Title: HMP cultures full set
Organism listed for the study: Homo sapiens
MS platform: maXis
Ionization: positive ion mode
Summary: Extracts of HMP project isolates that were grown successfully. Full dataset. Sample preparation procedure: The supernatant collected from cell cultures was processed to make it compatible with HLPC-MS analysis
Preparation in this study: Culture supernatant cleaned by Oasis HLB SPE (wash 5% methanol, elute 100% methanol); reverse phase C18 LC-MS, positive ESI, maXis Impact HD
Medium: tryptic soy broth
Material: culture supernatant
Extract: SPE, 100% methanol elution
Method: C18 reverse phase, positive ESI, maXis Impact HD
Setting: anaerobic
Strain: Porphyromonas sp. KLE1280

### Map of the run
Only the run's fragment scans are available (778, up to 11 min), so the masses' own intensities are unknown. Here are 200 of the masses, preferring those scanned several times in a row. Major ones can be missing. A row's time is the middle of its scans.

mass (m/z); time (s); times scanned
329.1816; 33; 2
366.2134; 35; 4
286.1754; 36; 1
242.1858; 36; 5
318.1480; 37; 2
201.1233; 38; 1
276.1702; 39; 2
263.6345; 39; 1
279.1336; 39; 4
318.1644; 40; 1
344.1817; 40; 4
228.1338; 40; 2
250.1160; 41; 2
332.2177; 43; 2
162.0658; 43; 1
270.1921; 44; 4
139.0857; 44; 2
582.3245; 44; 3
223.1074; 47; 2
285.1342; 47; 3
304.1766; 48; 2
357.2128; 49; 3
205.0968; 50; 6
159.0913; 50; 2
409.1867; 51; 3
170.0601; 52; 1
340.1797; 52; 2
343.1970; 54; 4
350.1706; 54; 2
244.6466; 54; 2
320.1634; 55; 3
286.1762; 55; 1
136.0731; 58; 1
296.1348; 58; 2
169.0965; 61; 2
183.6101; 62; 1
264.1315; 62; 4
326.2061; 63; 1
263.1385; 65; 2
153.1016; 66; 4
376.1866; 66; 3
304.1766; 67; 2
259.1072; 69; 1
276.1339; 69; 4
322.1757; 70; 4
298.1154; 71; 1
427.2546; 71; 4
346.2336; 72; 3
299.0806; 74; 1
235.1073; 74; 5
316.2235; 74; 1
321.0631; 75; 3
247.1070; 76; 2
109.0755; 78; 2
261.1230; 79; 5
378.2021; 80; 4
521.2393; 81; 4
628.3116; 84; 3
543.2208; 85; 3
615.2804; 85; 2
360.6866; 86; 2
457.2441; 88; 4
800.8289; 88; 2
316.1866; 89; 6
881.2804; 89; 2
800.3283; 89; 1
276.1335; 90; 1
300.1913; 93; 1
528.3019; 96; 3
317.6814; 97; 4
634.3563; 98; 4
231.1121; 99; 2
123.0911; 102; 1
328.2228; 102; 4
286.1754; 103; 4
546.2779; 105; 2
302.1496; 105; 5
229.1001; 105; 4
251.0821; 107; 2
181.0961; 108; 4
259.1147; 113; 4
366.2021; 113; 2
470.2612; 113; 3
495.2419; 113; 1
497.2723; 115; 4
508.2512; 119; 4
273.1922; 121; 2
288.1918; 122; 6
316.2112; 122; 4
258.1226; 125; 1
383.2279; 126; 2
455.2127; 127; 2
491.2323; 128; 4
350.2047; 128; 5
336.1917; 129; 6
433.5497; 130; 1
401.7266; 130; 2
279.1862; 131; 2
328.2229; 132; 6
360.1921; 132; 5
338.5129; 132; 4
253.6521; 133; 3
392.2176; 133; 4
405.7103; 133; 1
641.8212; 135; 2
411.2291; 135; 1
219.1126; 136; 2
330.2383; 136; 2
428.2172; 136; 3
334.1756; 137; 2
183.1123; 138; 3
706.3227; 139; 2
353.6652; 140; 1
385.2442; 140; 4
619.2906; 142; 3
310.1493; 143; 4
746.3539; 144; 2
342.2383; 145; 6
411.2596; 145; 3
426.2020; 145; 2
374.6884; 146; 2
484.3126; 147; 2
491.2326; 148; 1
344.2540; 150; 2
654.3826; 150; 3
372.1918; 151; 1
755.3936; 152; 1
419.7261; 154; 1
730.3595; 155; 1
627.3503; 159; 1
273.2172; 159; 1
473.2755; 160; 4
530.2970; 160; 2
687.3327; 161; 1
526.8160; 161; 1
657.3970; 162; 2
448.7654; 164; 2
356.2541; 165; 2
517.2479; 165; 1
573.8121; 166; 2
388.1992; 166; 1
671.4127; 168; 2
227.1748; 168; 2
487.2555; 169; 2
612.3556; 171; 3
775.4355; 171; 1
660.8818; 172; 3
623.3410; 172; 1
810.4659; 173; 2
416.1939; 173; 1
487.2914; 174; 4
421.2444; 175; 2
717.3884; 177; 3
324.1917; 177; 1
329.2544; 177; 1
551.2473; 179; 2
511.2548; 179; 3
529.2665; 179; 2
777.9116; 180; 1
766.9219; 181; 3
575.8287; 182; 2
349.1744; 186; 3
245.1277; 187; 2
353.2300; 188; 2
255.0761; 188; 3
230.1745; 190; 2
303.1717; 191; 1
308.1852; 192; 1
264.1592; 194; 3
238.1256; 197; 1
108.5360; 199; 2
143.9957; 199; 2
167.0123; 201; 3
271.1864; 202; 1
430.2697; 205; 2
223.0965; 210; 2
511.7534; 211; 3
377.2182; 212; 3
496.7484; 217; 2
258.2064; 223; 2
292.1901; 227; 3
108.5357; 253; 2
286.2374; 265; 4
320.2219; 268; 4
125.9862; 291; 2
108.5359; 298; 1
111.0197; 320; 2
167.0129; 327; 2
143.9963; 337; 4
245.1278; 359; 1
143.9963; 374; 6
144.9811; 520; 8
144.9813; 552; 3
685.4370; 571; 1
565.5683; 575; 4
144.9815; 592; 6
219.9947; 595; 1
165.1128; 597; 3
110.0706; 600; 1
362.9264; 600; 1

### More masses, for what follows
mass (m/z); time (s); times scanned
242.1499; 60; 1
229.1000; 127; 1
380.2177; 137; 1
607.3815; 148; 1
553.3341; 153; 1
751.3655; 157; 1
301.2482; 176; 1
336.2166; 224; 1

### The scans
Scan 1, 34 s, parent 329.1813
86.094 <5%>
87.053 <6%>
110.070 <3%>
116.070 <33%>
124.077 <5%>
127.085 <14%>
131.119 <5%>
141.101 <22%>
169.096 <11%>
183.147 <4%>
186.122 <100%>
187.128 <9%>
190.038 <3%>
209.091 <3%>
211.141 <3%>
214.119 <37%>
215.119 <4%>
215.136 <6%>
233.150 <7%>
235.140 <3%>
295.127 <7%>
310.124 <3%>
Tentatively Asn-Val-Pro, CC(C)C(NC(=O)C(N)CC(N)=O)C(=O)N1CCCC1C(=O)O or a related isomer (C14H24N4O5, [M+H]+). (p = 0.51).
Fragment ions: m/z 116.070 C5H10NO2+ | m/z 124.077 C7H10NO+ | m/z 131.119 C6H15N2O+ | m/z 141.101 C7H13N2O+ | m/z 169.096 C8H13N2O2+ | m/z 186.122 C8H16N3O2+ | m/z 214.119 C9H16N3O3+ | m/z 233.150 C10H21N2O4+ loss of C4H4N2O

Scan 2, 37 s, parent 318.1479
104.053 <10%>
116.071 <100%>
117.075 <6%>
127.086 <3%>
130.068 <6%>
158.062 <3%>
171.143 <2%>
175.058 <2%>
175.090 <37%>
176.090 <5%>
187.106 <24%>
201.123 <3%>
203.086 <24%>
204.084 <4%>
Tentatively Met-Ala-Pro, CSCCC(N)C(=O)NC(C)C(=O)N1CCCC1C(=O)O or a related isomer (C13H23N3O4S, [M+H]+). (p = 0.61).
Fragment ions: m/z 104.053 C4H10NS+ | m/z 116.071 C5H10NO2+ | m/z 130.068 C6H12NS+ | m/z 175.090 C7H15N2OS+ | m/z 187.106 C8H15N2O3+ | m/z 204.084 C12H14NS+

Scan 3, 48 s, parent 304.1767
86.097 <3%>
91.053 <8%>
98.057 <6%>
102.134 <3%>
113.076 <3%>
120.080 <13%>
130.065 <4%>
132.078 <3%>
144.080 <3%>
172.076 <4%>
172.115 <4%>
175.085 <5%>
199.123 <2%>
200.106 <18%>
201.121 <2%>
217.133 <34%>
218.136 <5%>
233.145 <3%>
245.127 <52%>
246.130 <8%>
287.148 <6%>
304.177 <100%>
Likely N=C(N)NCCCC1NC(=O)C(Cc2ccccc2)NC1=O or a close isomer (C15H21N5O2, [M+H]+). (p = 0.76).
Fragment ions: m/z 86.097 C5H12N+ | m/z 91.053 C7H7+ | m/z 130.065 C9H8N+ | m/z 144.080 C10H10N+ | m/z 172.076 C11H10NO+ | m/z 175.085 C10H11N2O+ | m/z 199.123 C13H15N2+ | m/z 200.106 C13H14NO+ | m/z 217.133 C13H17N2O+ loss of C2H5N3O | m/z 245.127 C14H17N2O2+ loss of CH5N3 | m/z 287.148 C15H19N4O2+ loss of NH3 | m/z 304.177 C15H22N5O2+ (precursor)

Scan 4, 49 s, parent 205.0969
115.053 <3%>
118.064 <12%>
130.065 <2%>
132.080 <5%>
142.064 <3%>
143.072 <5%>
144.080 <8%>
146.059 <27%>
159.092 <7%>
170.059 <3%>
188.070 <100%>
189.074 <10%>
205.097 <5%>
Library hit: Tryptophan; C11H12N2O2; [M+H]+; NC(Cc1c[nH]c2ccccc12)C(=O)O. Ambiguous: O=C(O)CNCc1c[nH]c2ccccc12 fits too.
Fragment ions: m/z 115.053 C9H7+ loss of C2H6N2O2 | m/z 118.064 C8H8N+ loss of C3H5NO2 | m/z 130.065 C9H8N+ loss of C2H5NO2 | m/z 132.080 C9H10N+ loss of C2H3NO2 | m/z 142.064 C10H8N+ loss of CH5NO2 | m/z 144.080 C10H10N+ loss of CH3NO2 | m/z 146.059 C9H8NO+ loss of C2H5NO | m/z 159.092 C10H11N2+ loss of CH2O2 | m/z 170.059 C11H8NO+ loss of H2O + NH3 | m/z 188.070 C11H10NO2+ loss of NH3 | m/z 205.097 C11H13N2O2+ (precursor)

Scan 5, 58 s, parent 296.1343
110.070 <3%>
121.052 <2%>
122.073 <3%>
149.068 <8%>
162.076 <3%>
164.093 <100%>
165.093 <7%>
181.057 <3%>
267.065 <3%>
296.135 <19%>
Level 3: C12H17N5O4 | [M+H]+ | N6,N6-Dimethyladenosine or isomer | CN(C)c1ncnc2c1ncn2C1OC(CO)C(O)C1O.
Fragment ions: m/z 164.093 C7H10N5+ | m/z 296.135 C12H18N5O4+ (precursor)

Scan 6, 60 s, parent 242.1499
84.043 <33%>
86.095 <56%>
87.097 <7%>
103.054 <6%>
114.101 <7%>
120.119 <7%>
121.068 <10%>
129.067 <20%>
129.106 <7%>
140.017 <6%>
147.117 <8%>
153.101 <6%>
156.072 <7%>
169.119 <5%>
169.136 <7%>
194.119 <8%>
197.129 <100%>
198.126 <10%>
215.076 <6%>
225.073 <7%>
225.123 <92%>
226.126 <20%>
Tentatively CC(C)CC1NC(=O)C(CCC(N)=O)NC1=O or a related isomer (C11H19N3O3, [M+H]+). (p = 0.51).
Fragment ions: m/z 84.043 C4H6NO+ | m/z 86.095 C5H12N+ | m/z 103.054 C8H7+ | m/z 114.101 C5H12N3+ | m/z 129.067 C5H9N2O2+ | m/z 153.101 C8H13N2O+ loss of C3H7NO2 | m/z 197.129 C10H17N2O2+ loss of CH3NO | m/z 225.123 C11H17N2O3+ loss of NH3

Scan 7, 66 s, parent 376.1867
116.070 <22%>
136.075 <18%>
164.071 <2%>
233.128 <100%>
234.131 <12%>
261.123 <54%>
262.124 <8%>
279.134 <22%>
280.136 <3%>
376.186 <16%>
Likely Pro-Tyr-Pro, O=C(NC(Cc1ccc(O)cc1)C(=O)N1CCCC1C(=O)O)C1CCCN1 or a close isomer (C19H25N3O5, [M+H]+). (p = 0.74).
Fragment ions: m/z 116.070 C5H10NO2+ | m/z 136.075 C8H10NO+ | m/z 233.128 C13H17N2O2+ | m/z 261.123 C14H17N2O3+ | m/z 279.134 C14H19N2O4+ loss of C5H7NO | m/z 376.186 C19H26N3O5+ (precursor)

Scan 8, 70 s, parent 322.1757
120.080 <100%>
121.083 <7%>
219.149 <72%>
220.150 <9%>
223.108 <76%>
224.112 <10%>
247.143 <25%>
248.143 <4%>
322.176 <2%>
Likely Val-Phe-Gly, CC(C)C(N)C(=O)NC(Cc1ccccc1)C(=O)NCC(=O)O or a close isomer (C16H23N3O4, [M+H]+). (p = 0.79).
Fragment ions: m/z 219.149 C13H19N2O+ | m/z 223.108 C11H15N2O3+ loss of C5H9NO | m/z 247.143 C14H19N2O2+ loss of C2H5NO2 | m/z 322.176 C16H24N3O4+ (precursor)

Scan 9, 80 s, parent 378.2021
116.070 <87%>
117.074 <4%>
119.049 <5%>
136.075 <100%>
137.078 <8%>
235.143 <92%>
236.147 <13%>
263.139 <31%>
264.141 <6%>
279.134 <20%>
Likely Tyr-Val-Pro, CC(C)C(NC(=O)C(N)Cc1ccc(O)cc1)C(=O)N1CCCC1C(=O)O or a close isomer (C19H27N3O5, [M+H]+). (p = 0.70). Class: Carboxylic acids and derivatives.
Fragment ions: m/z 116.070 C5H10NO2+ | m/z 119.049 C8H7O+ | m/z 136.075 C8H10NO+ | m/z 235.143 C13H19N2O2+ | m/z 263.139 C14H19N2O3+ | m/z 279.134 C14H19N2O4+ loss of C5H9NO

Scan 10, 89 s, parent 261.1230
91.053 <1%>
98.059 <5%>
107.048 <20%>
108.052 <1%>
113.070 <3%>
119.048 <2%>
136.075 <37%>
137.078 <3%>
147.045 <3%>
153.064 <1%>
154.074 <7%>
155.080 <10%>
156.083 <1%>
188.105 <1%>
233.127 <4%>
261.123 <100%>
C14H16N2O3, seen as [M+H]+. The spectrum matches cyclo(tyrosyl-prolyl), O=C1C(Cc2ccc(O)cc2)N=C(O)C2CCCN12 (MSI level 2). Stereochemistry is not determined.
Fragment ions: m/z 91.053 C7H7+ benzyl/tropylium | m/z 98.059 C5H8NO+ | m/z 107.048 C7H7O+ hydroxybenzyl | m/z 113.070 C5H9N2O+ | m/z 119.048 C8H7O+ | m/z 136.075 C8H10NO+ tyrosine immonium | m/z 147.045 C9H7O2+ | m/z 154.074 C7H10N2O2+• | m/z 155.080 C7H11N2O2+ (piece *C1N=C(O)C2CCCN2C1=O) | m/z 188.105 C12H14NO+ loss of C2H3NO2 | m/z 233.127 C13H17N2O2+ loss of CO | m/z 261.123 C14H17N2O3+ (precursor)

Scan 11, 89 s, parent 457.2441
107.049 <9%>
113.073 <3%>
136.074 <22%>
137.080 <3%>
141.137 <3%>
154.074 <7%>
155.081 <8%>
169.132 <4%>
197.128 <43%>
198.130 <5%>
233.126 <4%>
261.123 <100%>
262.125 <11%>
Tentatively Mabetailiamide, CC(C)C1NC(=O)C2CCCN2C(=O)C(Cc2ccc(O)cc2)NC(=O)C2CCCN2C1=O or a related isomer (C24H32N4O5, [M+H]+). (p = 0.60).
Fragment ions: m/z 107.049 C7H7O+ | m/z 136.074 C8H10NO+ | m/z 155.081 C7H11N2O2+ | m/z 169.132 C9H17N2O+ | m/z 197.128 C10H17N2O2+ | m/z 261.123 C14H17N2O3+

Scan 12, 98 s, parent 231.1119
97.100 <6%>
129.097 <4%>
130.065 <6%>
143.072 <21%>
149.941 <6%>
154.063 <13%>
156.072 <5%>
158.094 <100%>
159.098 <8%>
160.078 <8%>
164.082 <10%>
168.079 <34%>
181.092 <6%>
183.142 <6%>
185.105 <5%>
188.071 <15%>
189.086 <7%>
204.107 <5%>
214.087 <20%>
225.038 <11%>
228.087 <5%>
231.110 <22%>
[M+H]+ of C13H14N2O2, probably Tetrahydroharman-3-carboxylic acid, CC1NC(C(=O)O)Cc2c1[nH]c1ccccc21. (p = 0.82). Class: Harmala alkaloids.
Fragment ions: m/z 130.065 C9H8N+ indolylmethyl (quinolinium) | m/z 143.072 C10H9N+• | m/z 154.063 C11H8N+ loss of C2H7NO2 | m/z 164.082 C10H12O2+• | m/z 168.079 C12H10N+ loss of CH5NO2 | m/z 188.071 C11H10NO2+ loss of C2H5N | m/z 214.087 C13H12NO2+ loss of NH3 | m/z 231.110 C13H15N2O2+ (precursor)
Ranked candidates for C13H14N2O2 [M+H]+: Tetrahydroharman-3-carboxylic acid, CC1NC(C(=O)O)Cc2c1[nH]c1ccccc21, p=0.82 | none of these, p=0.18

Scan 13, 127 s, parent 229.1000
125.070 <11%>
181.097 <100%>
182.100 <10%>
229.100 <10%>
Tentatively cyclo(methionylpropyl), CSCCC1NC(=O)C2CCCN2C1=O or a related isomer (C10H16N2O2S, [M+H]+). (p = 0.60).
Fragment ions: m/z 125.070 C6H9N2O+ | m/z 181.097 C9H13N2O2+ loss of CH4S | m/z 229.100 C10H17N2O2S+ (precursor)

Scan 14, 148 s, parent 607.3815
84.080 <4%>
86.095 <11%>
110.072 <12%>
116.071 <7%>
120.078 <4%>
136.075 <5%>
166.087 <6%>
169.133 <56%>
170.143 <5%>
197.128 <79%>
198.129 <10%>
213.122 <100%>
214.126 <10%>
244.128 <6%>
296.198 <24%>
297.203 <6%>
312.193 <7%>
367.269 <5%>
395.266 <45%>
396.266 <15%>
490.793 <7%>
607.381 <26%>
Tentatively CC(C)C(NC(=O)C1CCCN1)C(=O)NC(C(=O)NC(C(=O)N1CCCC1C(=O)N1CCCC1C(=O)O)C(C)C)C(C)C or a related isomer (C30H50N6O7, [M+H]+). (p = 0.61).
Fragment ions: m/z 84.080 C5H10N+ | m/z 110.072 C5H8N3+ | m/z 116.071 C5H10NO2+ | m/z 136.075 C8H10NO+ | m/z 166.087 C9H12NO2+ | m/z 169.133 C9H17N2O+ | m/z 197.128 C10H17N2O2+ | m/z 213.122 C10H17N2O3+ | m/z 244.128 C10H18N3O4+ | m/z 607.381 C30H51N6O7+ (precursor)

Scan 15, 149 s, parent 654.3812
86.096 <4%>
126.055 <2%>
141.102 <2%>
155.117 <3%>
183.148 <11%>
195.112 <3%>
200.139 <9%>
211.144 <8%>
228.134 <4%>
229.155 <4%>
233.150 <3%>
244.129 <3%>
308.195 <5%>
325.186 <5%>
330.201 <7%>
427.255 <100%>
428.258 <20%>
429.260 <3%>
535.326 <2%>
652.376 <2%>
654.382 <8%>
Tentatively CCC(C)C(NC(=O)C(N)CC(N)=O)C(=O)N1CCCC1C(=O)N1CCCC1C(=O)NC(CC(C)C)C(=O)NC(C(=O)O)C(C)O or a related isomer (C30H51N7O9, [M+H]+). (p = 0.52). Class: Polypeptides.
Fragment ions: m/z 86.096 C5H12N+ | m/z 183.148 C10H19N2O+ | m/z 200.139 C9H18N3O2+ | m/z 211.144 C11H19N2O2+ | m/z 308.195 C16H26N3O3+
Ranked candidates for C30H51N7O9 [M+H]+: CCC(C)C(NC(=O)C(N)CC(N)=O)C(=O)N1CCCC1C(=O)N1CCCC1C(=O)NC(CC(C)C)C(=O)NC(C(=O)O)C(C)O, p=0.37 | CC(C)CC(NC(=O)C1CCCN1C(=O)C1CCCN1C(=O)C(CC(C)C)NC(=O)C(N)CC(N)=O)C(=O)NC(C(=O)O)C(C)O, p=0.06 | none of these, p=0.57

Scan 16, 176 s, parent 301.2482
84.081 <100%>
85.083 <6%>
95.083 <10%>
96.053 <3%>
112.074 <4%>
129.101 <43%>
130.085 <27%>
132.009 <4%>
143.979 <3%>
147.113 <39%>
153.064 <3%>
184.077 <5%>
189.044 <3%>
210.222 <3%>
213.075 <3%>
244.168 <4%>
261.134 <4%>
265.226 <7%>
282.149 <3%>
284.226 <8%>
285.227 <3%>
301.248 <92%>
[M+H]+ of C16H32N2O3; best candidate, uncertain: Lys-C10:0, CCCCCCCCCC(=O)NC(CCCCN)C(=O)O. (p = 0.54).
Fragment ions: m/z 84.081 C5H10N+ | m/z 129.101 C6H13N2O+ | m/z 130.085 C6H12NO2+ | m/z 147.113 C6H15N2O2+ | m/z 265.226 C16H29N2O+ loss of 2 H2O | m/z 301.248 C16H33N2O3+ (precursor)
Ranked candidates for C16H32N2O3 [M+H]+: Lys-C10:0, CCCCCCCCCC(=O)NC(CCCCN)C(=O)O, p=0.54 | none of these, p=0.46

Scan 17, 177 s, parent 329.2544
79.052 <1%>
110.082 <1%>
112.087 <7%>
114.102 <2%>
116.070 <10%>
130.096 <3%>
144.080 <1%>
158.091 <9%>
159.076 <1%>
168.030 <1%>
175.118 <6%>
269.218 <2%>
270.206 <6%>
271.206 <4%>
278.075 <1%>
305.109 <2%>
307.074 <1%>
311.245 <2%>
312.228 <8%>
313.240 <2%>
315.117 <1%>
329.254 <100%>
C16H32N4O3, [M+H]+: C10:0 N-Acyl Arginine or an isomer (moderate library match). CCCCCCCCCC(=O)NC(CCCN=C(N)N)C(=O)O.
Fragment ions: m/z 112.087 C5H10N3+ | m/z 114.102 C5H12N3+ | m/z 116.070 C5H10NO2+ | m/z 130.096 C5H12N3O+ | m/z 158.091 C6H12N3O2+ | m/z 175.118 C6H15N4O2+ | m/z 270.206 C15H28NO3+ loss of CH5N3 | m/z 311.245 C16H31N4O2+ loss of H2O | m/z 312.228 C16H30N3O3+ loss of NH3 | m/z 329.254 C16H33N4O3+ (precursor)

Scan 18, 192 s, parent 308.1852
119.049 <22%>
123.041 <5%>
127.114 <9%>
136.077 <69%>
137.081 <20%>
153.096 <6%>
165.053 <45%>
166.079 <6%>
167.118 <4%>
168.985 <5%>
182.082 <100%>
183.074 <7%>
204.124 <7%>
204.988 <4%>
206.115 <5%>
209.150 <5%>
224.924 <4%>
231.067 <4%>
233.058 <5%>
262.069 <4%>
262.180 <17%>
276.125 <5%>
Tentatively Tyr-C8:0, CCCCCCCC(=O)NC(Cc1ccc(O)cc1)C(=O)O or a related isomer (C17H25NO4, [M+H]+). This scan alone may not settle the call. (p = 0.69).
Fragment ions: m/z 119.049 C8H7O+ | m/z 165.053 C9H9O3+ | m/z 182.082 C9H12NO3+ | m/z 262.180 C16H24NO2+ loss of CH2O2
Ranked candidates for C17H25NO4 [M+H]+: Tyr-C8:0, CCCCCCCC(=O)NC(Cc1ccc(O)cc1)C(=O)O, p=0.32 | none of these, p=0.68

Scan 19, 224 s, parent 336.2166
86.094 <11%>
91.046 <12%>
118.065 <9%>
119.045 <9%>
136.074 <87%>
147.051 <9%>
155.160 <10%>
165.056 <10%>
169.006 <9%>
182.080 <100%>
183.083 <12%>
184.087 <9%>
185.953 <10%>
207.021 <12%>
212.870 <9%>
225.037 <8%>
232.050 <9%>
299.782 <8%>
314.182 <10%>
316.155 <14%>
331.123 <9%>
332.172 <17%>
Likely C10:0 N-Acyl Tyrosine, CCCCCCCCCC(=O)NC(Cc1ccc(O)cc1)C(=O)O or a close isomer (C19H29NO4, [M+H]+). (p = 0.75).
Fragment ions: m/z 118.065 C8H8N+ | m/z 136.074 C8H10NO+ | m/z 182.080 C9H12NO3+
Ranked candidates for C19H29NO4 [M+H]+: C10:0 N-Acyl Tyrosine, CCCCCCCCCC(=O)NC(Cc1ccc(O)cc1)C(=O)O, p=0.43 | 2-(decanoylamino)-3-hydroxy-3-phenylpropanoic acid, CCCCCCCCCC(=O)NC(C(=O)O)C(O)c1ccccc1, p=0.04 | none of these, p=0.53

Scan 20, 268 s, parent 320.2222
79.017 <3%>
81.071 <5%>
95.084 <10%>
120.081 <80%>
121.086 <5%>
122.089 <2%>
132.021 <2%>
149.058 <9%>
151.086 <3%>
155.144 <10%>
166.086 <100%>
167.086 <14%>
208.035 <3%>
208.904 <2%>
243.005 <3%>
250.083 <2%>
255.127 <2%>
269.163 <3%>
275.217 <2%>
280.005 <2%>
Tentative: Phe-C10:0 (C19H29NO3, [M+H]+), C(CCCCCCC)CC(=O)NC(Cc1ccccc1)C(=O)O, or a close isomer.
Fragment ions: m/z 95.084 C7H11+ | m/z 149.058 C9H9O2+ | m/z 166.086 C9H12NO2+ | m/z 167.086 C13H11+

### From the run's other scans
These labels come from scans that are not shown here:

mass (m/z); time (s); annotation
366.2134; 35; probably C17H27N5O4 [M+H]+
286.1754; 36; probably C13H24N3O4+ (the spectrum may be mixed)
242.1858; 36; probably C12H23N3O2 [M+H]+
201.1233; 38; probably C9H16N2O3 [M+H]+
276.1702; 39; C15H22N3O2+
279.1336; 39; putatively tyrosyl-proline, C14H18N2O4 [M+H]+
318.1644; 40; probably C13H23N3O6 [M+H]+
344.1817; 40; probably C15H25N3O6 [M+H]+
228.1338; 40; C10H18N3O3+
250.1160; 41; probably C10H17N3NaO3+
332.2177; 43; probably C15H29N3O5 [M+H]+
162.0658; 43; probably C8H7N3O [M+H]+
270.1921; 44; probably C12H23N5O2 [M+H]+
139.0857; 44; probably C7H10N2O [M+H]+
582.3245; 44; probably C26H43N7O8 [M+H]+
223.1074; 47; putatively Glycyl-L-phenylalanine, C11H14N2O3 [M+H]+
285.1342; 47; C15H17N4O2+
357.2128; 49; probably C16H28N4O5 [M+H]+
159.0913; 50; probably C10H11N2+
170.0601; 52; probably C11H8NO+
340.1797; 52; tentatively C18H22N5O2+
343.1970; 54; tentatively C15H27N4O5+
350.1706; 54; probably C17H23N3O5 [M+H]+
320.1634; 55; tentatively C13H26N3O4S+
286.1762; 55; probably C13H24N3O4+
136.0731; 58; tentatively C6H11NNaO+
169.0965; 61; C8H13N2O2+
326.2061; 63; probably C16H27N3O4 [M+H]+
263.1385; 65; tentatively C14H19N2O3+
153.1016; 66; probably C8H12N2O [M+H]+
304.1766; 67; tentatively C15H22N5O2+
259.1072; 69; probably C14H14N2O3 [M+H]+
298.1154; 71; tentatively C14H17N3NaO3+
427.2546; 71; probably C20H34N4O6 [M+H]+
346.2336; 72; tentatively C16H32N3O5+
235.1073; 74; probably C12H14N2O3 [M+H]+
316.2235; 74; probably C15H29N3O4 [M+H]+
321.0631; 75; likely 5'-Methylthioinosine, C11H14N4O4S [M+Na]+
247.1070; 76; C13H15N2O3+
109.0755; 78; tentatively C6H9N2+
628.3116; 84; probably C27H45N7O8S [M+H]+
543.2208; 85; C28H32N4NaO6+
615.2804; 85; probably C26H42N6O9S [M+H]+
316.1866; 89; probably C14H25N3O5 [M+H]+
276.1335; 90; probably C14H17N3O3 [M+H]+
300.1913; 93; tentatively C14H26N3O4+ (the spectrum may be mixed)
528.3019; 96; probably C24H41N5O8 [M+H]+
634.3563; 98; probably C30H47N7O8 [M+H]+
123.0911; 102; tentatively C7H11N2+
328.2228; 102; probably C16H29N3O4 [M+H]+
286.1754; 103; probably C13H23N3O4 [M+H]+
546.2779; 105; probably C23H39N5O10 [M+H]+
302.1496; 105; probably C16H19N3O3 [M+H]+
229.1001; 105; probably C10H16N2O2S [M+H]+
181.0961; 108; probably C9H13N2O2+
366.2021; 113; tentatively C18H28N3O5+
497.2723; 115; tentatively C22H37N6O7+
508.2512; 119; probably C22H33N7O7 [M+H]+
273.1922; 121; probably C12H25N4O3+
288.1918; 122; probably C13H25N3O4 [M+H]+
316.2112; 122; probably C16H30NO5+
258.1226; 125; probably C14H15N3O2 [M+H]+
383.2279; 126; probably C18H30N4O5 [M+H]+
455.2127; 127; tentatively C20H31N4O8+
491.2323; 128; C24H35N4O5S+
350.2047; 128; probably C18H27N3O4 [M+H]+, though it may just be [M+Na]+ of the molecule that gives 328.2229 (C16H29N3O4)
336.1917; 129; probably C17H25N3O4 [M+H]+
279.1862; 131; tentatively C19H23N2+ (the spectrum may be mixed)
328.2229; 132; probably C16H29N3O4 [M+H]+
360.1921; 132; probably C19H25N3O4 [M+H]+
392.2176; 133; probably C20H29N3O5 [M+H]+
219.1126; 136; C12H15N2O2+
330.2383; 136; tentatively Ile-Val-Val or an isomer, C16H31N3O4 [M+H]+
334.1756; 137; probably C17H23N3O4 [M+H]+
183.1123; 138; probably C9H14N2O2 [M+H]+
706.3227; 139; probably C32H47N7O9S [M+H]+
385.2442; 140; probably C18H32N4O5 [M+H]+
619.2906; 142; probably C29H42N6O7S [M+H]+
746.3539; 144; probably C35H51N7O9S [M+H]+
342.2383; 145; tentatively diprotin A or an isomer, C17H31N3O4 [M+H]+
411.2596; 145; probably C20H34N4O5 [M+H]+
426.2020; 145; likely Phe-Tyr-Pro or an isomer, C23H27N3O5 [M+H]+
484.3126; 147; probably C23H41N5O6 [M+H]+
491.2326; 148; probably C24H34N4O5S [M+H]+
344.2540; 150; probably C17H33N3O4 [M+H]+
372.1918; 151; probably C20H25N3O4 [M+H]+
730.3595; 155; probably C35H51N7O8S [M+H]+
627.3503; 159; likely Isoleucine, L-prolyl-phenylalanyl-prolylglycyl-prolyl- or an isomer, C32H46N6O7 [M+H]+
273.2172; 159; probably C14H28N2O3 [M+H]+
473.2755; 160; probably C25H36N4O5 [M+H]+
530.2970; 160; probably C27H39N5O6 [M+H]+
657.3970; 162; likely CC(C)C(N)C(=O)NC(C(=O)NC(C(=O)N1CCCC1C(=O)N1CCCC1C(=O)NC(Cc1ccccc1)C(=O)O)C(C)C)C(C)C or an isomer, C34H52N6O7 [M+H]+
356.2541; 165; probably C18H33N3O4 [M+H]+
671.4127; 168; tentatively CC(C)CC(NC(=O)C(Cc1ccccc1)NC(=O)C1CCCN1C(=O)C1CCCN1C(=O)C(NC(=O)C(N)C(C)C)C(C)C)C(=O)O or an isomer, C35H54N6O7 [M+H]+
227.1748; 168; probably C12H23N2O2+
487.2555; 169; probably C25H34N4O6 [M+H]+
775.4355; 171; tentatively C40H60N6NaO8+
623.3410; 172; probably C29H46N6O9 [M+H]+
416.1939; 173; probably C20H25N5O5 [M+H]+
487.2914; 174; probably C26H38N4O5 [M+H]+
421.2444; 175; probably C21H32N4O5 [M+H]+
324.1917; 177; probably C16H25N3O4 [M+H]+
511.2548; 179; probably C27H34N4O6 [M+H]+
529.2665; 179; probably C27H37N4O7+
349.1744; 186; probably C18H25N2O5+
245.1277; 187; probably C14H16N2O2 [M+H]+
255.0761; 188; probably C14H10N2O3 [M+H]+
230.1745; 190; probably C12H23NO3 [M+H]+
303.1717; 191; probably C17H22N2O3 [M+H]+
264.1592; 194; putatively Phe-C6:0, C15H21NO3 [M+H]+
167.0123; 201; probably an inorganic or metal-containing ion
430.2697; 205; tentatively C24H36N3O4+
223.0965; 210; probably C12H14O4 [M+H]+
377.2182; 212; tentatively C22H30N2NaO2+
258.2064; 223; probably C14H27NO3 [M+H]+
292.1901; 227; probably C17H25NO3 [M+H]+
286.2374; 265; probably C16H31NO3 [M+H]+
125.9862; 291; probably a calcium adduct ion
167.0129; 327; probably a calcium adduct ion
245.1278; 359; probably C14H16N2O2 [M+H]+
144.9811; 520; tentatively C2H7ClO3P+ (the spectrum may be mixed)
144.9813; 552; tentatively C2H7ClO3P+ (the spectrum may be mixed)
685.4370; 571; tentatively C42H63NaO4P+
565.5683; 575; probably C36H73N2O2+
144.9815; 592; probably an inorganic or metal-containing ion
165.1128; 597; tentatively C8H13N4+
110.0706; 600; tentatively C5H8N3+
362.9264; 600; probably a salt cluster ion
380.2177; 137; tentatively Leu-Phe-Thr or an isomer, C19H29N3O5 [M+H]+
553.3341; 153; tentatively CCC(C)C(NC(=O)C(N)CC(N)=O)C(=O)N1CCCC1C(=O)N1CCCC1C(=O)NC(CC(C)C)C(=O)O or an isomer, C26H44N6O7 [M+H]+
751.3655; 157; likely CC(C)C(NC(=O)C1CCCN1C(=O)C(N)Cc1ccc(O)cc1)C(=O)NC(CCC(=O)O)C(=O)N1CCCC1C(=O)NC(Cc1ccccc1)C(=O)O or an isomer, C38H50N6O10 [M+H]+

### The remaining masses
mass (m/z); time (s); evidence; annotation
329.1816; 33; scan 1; tentatively Asn-Val-Pro or an isomer, C14H24N4O5 [M+H]+
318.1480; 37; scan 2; tentatively Met-Ala-Pro or an isomer, C13H23N3O4S [M+H]+
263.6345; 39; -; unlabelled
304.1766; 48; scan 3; likely N=C(N)NCCCC1NC(=O)C(Cc2ccccc2)NC1=O or an isomer, C15H21N5O2 [M+H]+
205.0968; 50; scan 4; putatively Tryptophan or an isomer, C11H12N2O2 [M+H]+
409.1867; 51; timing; probably [2M+H]+ of the molecule that gives 205.0968 (putatively Tryptophan or an isomer)
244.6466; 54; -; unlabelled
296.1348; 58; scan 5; tentatively N6,N6-Dimethyladenosine or an isomer, C12H17N5O4 [M+H]+
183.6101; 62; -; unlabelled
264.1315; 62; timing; probably [M+Na]+ of the molecule that gives 242.1499 (tentatively CC(C)CC1NC(=O)C(CCC(N)=O)NC1=O or an isomer)
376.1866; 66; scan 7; likely Pro-Tyr-Pro or an isomer, C19H25N3O5 [M+H]+
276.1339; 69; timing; probably [M+NH4]+ of the molecule that gives 259.1072 (C14H14N2O3)
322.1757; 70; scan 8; likely Val-Phe-Gly or an isomer, C16H23N3O4 [M+H]+
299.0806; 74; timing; probably [M+H]+ of the molecule that gives 321.0631 (likely 5'-Methylthioinosine)
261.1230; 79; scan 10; putatively cyclo(tyrosyl-prolyl), C14H16N2O3 [M+H]+
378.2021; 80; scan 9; likely Tyr-Val-Pro or an isomer, C19H27N3O5 [M+H]+
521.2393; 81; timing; probably [2M+H]+ of the molecule that gives 261.1230 (putatively cyclo(tyrosyl-prolyl))
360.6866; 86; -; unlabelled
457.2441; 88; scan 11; tentatively Mabetailiamide or an isomer, C24H32N4O5 [M+H]+
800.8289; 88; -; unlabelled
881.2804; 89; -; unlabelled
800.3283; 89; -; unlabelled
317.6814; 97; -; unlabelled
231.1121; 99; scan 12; likely Tetrahydroharman-3-carboxylic acid, C13H14N2O2 [M+H]+
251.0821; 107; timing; probably [M+Na]+ of the molecule that gives 229.1001 (C10H16N2O2S)
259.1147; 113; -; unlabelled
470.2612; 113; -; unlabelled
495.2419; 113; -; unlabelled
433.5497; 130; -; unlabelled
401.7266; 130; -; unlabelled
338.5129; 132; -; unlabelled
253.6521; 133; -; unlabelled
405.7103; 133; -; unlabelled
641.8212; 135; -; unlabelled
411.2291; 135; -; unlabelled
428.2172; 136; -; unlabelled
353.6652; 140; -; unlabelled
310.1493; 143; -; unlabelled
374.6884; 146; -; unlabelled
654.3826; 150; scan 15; tentatively CCC(C)C(NC(=O)C(N)CC(N)=O)C(=O)N1CCCC1C(=O)N1CCCC1C(=O)NC(CC(C)C)C(=O)NC(C(=O)O)C(C)O or an isomer, C30H51N7O9 [M+H]+
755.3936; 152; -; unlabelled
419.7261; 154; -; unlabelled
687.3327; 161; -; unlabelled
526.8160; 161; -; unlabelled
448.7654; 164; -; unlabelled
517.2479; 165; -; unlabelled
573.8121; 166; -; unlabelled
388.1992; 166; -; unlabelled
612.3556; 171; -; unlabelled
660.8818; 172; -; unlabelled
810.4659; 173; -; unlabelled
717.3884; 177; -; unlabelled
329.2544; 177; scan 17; tentatively C10:0 N-Acyl Arginine or an isomer, C16H32N4O3 [M+H]+
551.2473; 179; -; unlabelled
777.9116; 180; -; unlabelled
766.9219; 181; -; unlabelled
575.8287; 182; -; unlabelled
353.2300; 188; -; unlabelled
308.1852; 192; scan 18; tentatively Tyr-C8:0 or an isomer, C17H25NO4 [M+H]+
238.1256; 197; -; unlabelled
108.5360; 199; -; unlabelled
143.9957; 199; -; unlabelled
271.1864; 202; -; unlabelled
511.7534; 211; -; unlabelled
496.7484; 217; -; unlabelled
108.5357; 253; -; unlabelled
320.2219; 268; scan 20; tentatively Phe-C10:0 or an isomer, C19H29NO3 [M+H]+
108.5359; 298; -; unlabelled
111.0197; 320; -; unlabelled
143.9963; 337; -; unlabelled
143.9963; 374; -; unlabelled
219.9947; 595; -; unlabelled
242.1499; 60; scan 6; tentatively CC(C)CC1NC(=O)C(CCC(N)=O)NC1=O or an isomer, C11H19N3O3 [M+H]+
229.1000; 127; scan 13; tentatively cyclo(methionylpropyl) or an isomer, C10H16N2O2S [M+H]+
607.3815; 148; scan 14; tentatively CC(C)C(NC(=O)C1CCCN1)C(=O)NC(C(=O)NC(C(=O)N1CCCC1C(=O)N1CCCC1C(=O)O)C(C)C)C(C)C or an isomer, C30H50N6O7 [M+H]+
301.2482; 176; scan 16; tentatively Lys-C10:0, C16H32N2O3 [M+H]+
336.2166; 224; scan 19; likely C10:0 N-Acyl Tyrosine or an isomer, C19H29NO4 [M+H]+

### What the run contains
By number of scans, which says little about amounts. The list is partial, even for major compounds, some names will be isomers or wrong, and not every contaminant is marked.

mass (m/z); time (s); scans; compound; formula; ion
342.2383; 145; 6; tentatively diprotin A or an isomer; C17H31N3O4; [M+H]+
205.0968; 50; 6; putatively Tryptophan or an isomer; C11H12N2O2; [M+H]+
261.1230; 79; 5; putatively cyclo(tyrosyl-prolyl); C14H16N2O3; [M+H]+
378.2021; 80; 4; likely Tyr-Val-Pro or an isomer; C19H27N3O5; [M+H]+
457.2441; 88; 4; tentatively Mabetailiamide or an isomer; C24H32N4O5; [M+H]+
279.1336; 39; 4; putatively tyrosyl-proline; C14H18N2O4; [M+H]+
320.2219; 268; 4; tentatively Phe-C10:0 or an isomer; C19H29NO3; [M+H]+
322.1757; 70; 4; likely Val-Phe-Gly or an isomer; C16H23N3O4; [M+H]+
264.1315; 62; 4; tentatively CC(C)CC1NC(=O)C(CCC(N)=O)NC1=O or an isomer; C11H19N3O3; probably [M+Na]+
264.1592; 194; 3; putatively Phe-C6:0; C15H21NO3; [M+H]+
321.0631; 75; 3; likely 5'-Methylthioinosine; C11H14N4O4S; [M+Na]+
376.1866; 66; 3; likely Pro-Tyr-Pro or an isomer; C19H25N3O5; [M+H]+
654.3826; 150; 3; tentatively CCC(C)C(NC(=O)C(N)CC(N)=O)C(=O)N1CCCC1C(=O)N1CCCC1C(=O)NC(CC(C)C)C(=O)NC(C(=O)O)C(C)O or an isomer; C30H51N7O9; [M+H]+
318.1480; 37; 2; tentatively Met-Ala-Pro or an isomer; C13H23N3O4S; [M+H]+
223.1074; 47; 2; putatively Glycyl-L-phenylalanine; C11H14N2O3; [M+H]+
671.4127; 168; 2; tentatively CC(C)CC(NC(=O)C(Cc1ccccc1)NC(=O)C1CCCN1C(=O)C1CCCN1C(=O)C(NC(=O)C(N)C(C)C)C(C)C)C(=O)O or an isomer; C35H54N6O7; [M+H]+
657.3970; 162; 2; likely CC(C)C(N)C(=O)NC(C(=O)NC(C(=O)N1CCCC1C(=O)N1CCCC1C(=O)NC(Cc1ccccc1)C(=O)O)C(C)C)C(C)C or an isomer; C34H52N6O7; [M+H]+
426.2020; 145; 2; likely Phe-Tyr-Pro or an isomer; C23H27N3O5; [M+H]+
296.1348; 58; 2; tentatively N6,N6-Dimethyladenosine or an isomer; C12H17N5O4; [M+H]+
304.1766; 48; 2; likely N=C(N)NCCCC1NC(=O)C(Cc2ccccc2)NC1=O or an isomer; C15H21N5O2; [M+H]+
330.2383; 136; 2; tentatively Ile-Val-Val or an isomer; C16H31N3O4; [M+H]+
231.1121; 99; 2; likely Tetrahydroharman-3-carboxylic acid; C13H14N2O2; [M+H]+
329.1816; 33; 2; tentatively Asn-Val-Pro or an isomer; C14H24N4O5; [M+H]+
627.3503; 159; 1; likely Isoleucine, L-prolyl-phenylalanyl-prolylglycyl-prolyl- or an isomer; C32H46N6O7; [M+H]+
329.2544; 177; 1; tentatively C10:0 N-Acyl Arginine or an isomer; C16H32N4O3; [M+H]+
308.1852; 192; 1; tentatively Tyr-C8:0 or an isomer; C17H25NO4; [M+H]+
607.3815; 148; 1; tentatively CC(C)C(NC(=O)C1CCCN1)C(=O)NC(C(=O)NC(C(=O)N1CCCC1C(=O)N1CCCC1C(=O)O)C(C)C)C(C)C or an isomer; C30H50N6O7; [M+H]+
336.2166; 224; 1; likely C10:0 N-Acyl Tyrosine or an isomer; C19H29NO4; [M+H]+
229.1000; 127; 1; tentatively cyclo(methionylpropyl) or an isomer; C10H16N2O2S; [M+H]+
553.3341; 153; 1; tentatively CCC(C)C(NC(=O)C(N)CC(N)=O)C(=O)N1CCCC1C(=O)N1CCCC1C(=O)NC(CC(C)C)C(=O)O or an isomer; C26H44N6O7; [M+H]+
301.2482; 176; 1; tentatively Lys-C10:0; C16H32N2O3; [M+H]+
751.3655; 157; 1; likely CC(C)C(NC(=O)C1CCCN1C(=O)C(N)Cc1ccc(O)cc1)C(=O)NC(CCC(=O)O)C(=O)N1CCCC1C(=O)NC(Cc1ccccc1)C(=O)O or an isomer; C38H50N6O10; [M+H]+
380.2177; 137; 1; tentatively Leu-Phe-Thr or an isomer; C19H29N3O5; [M+H]+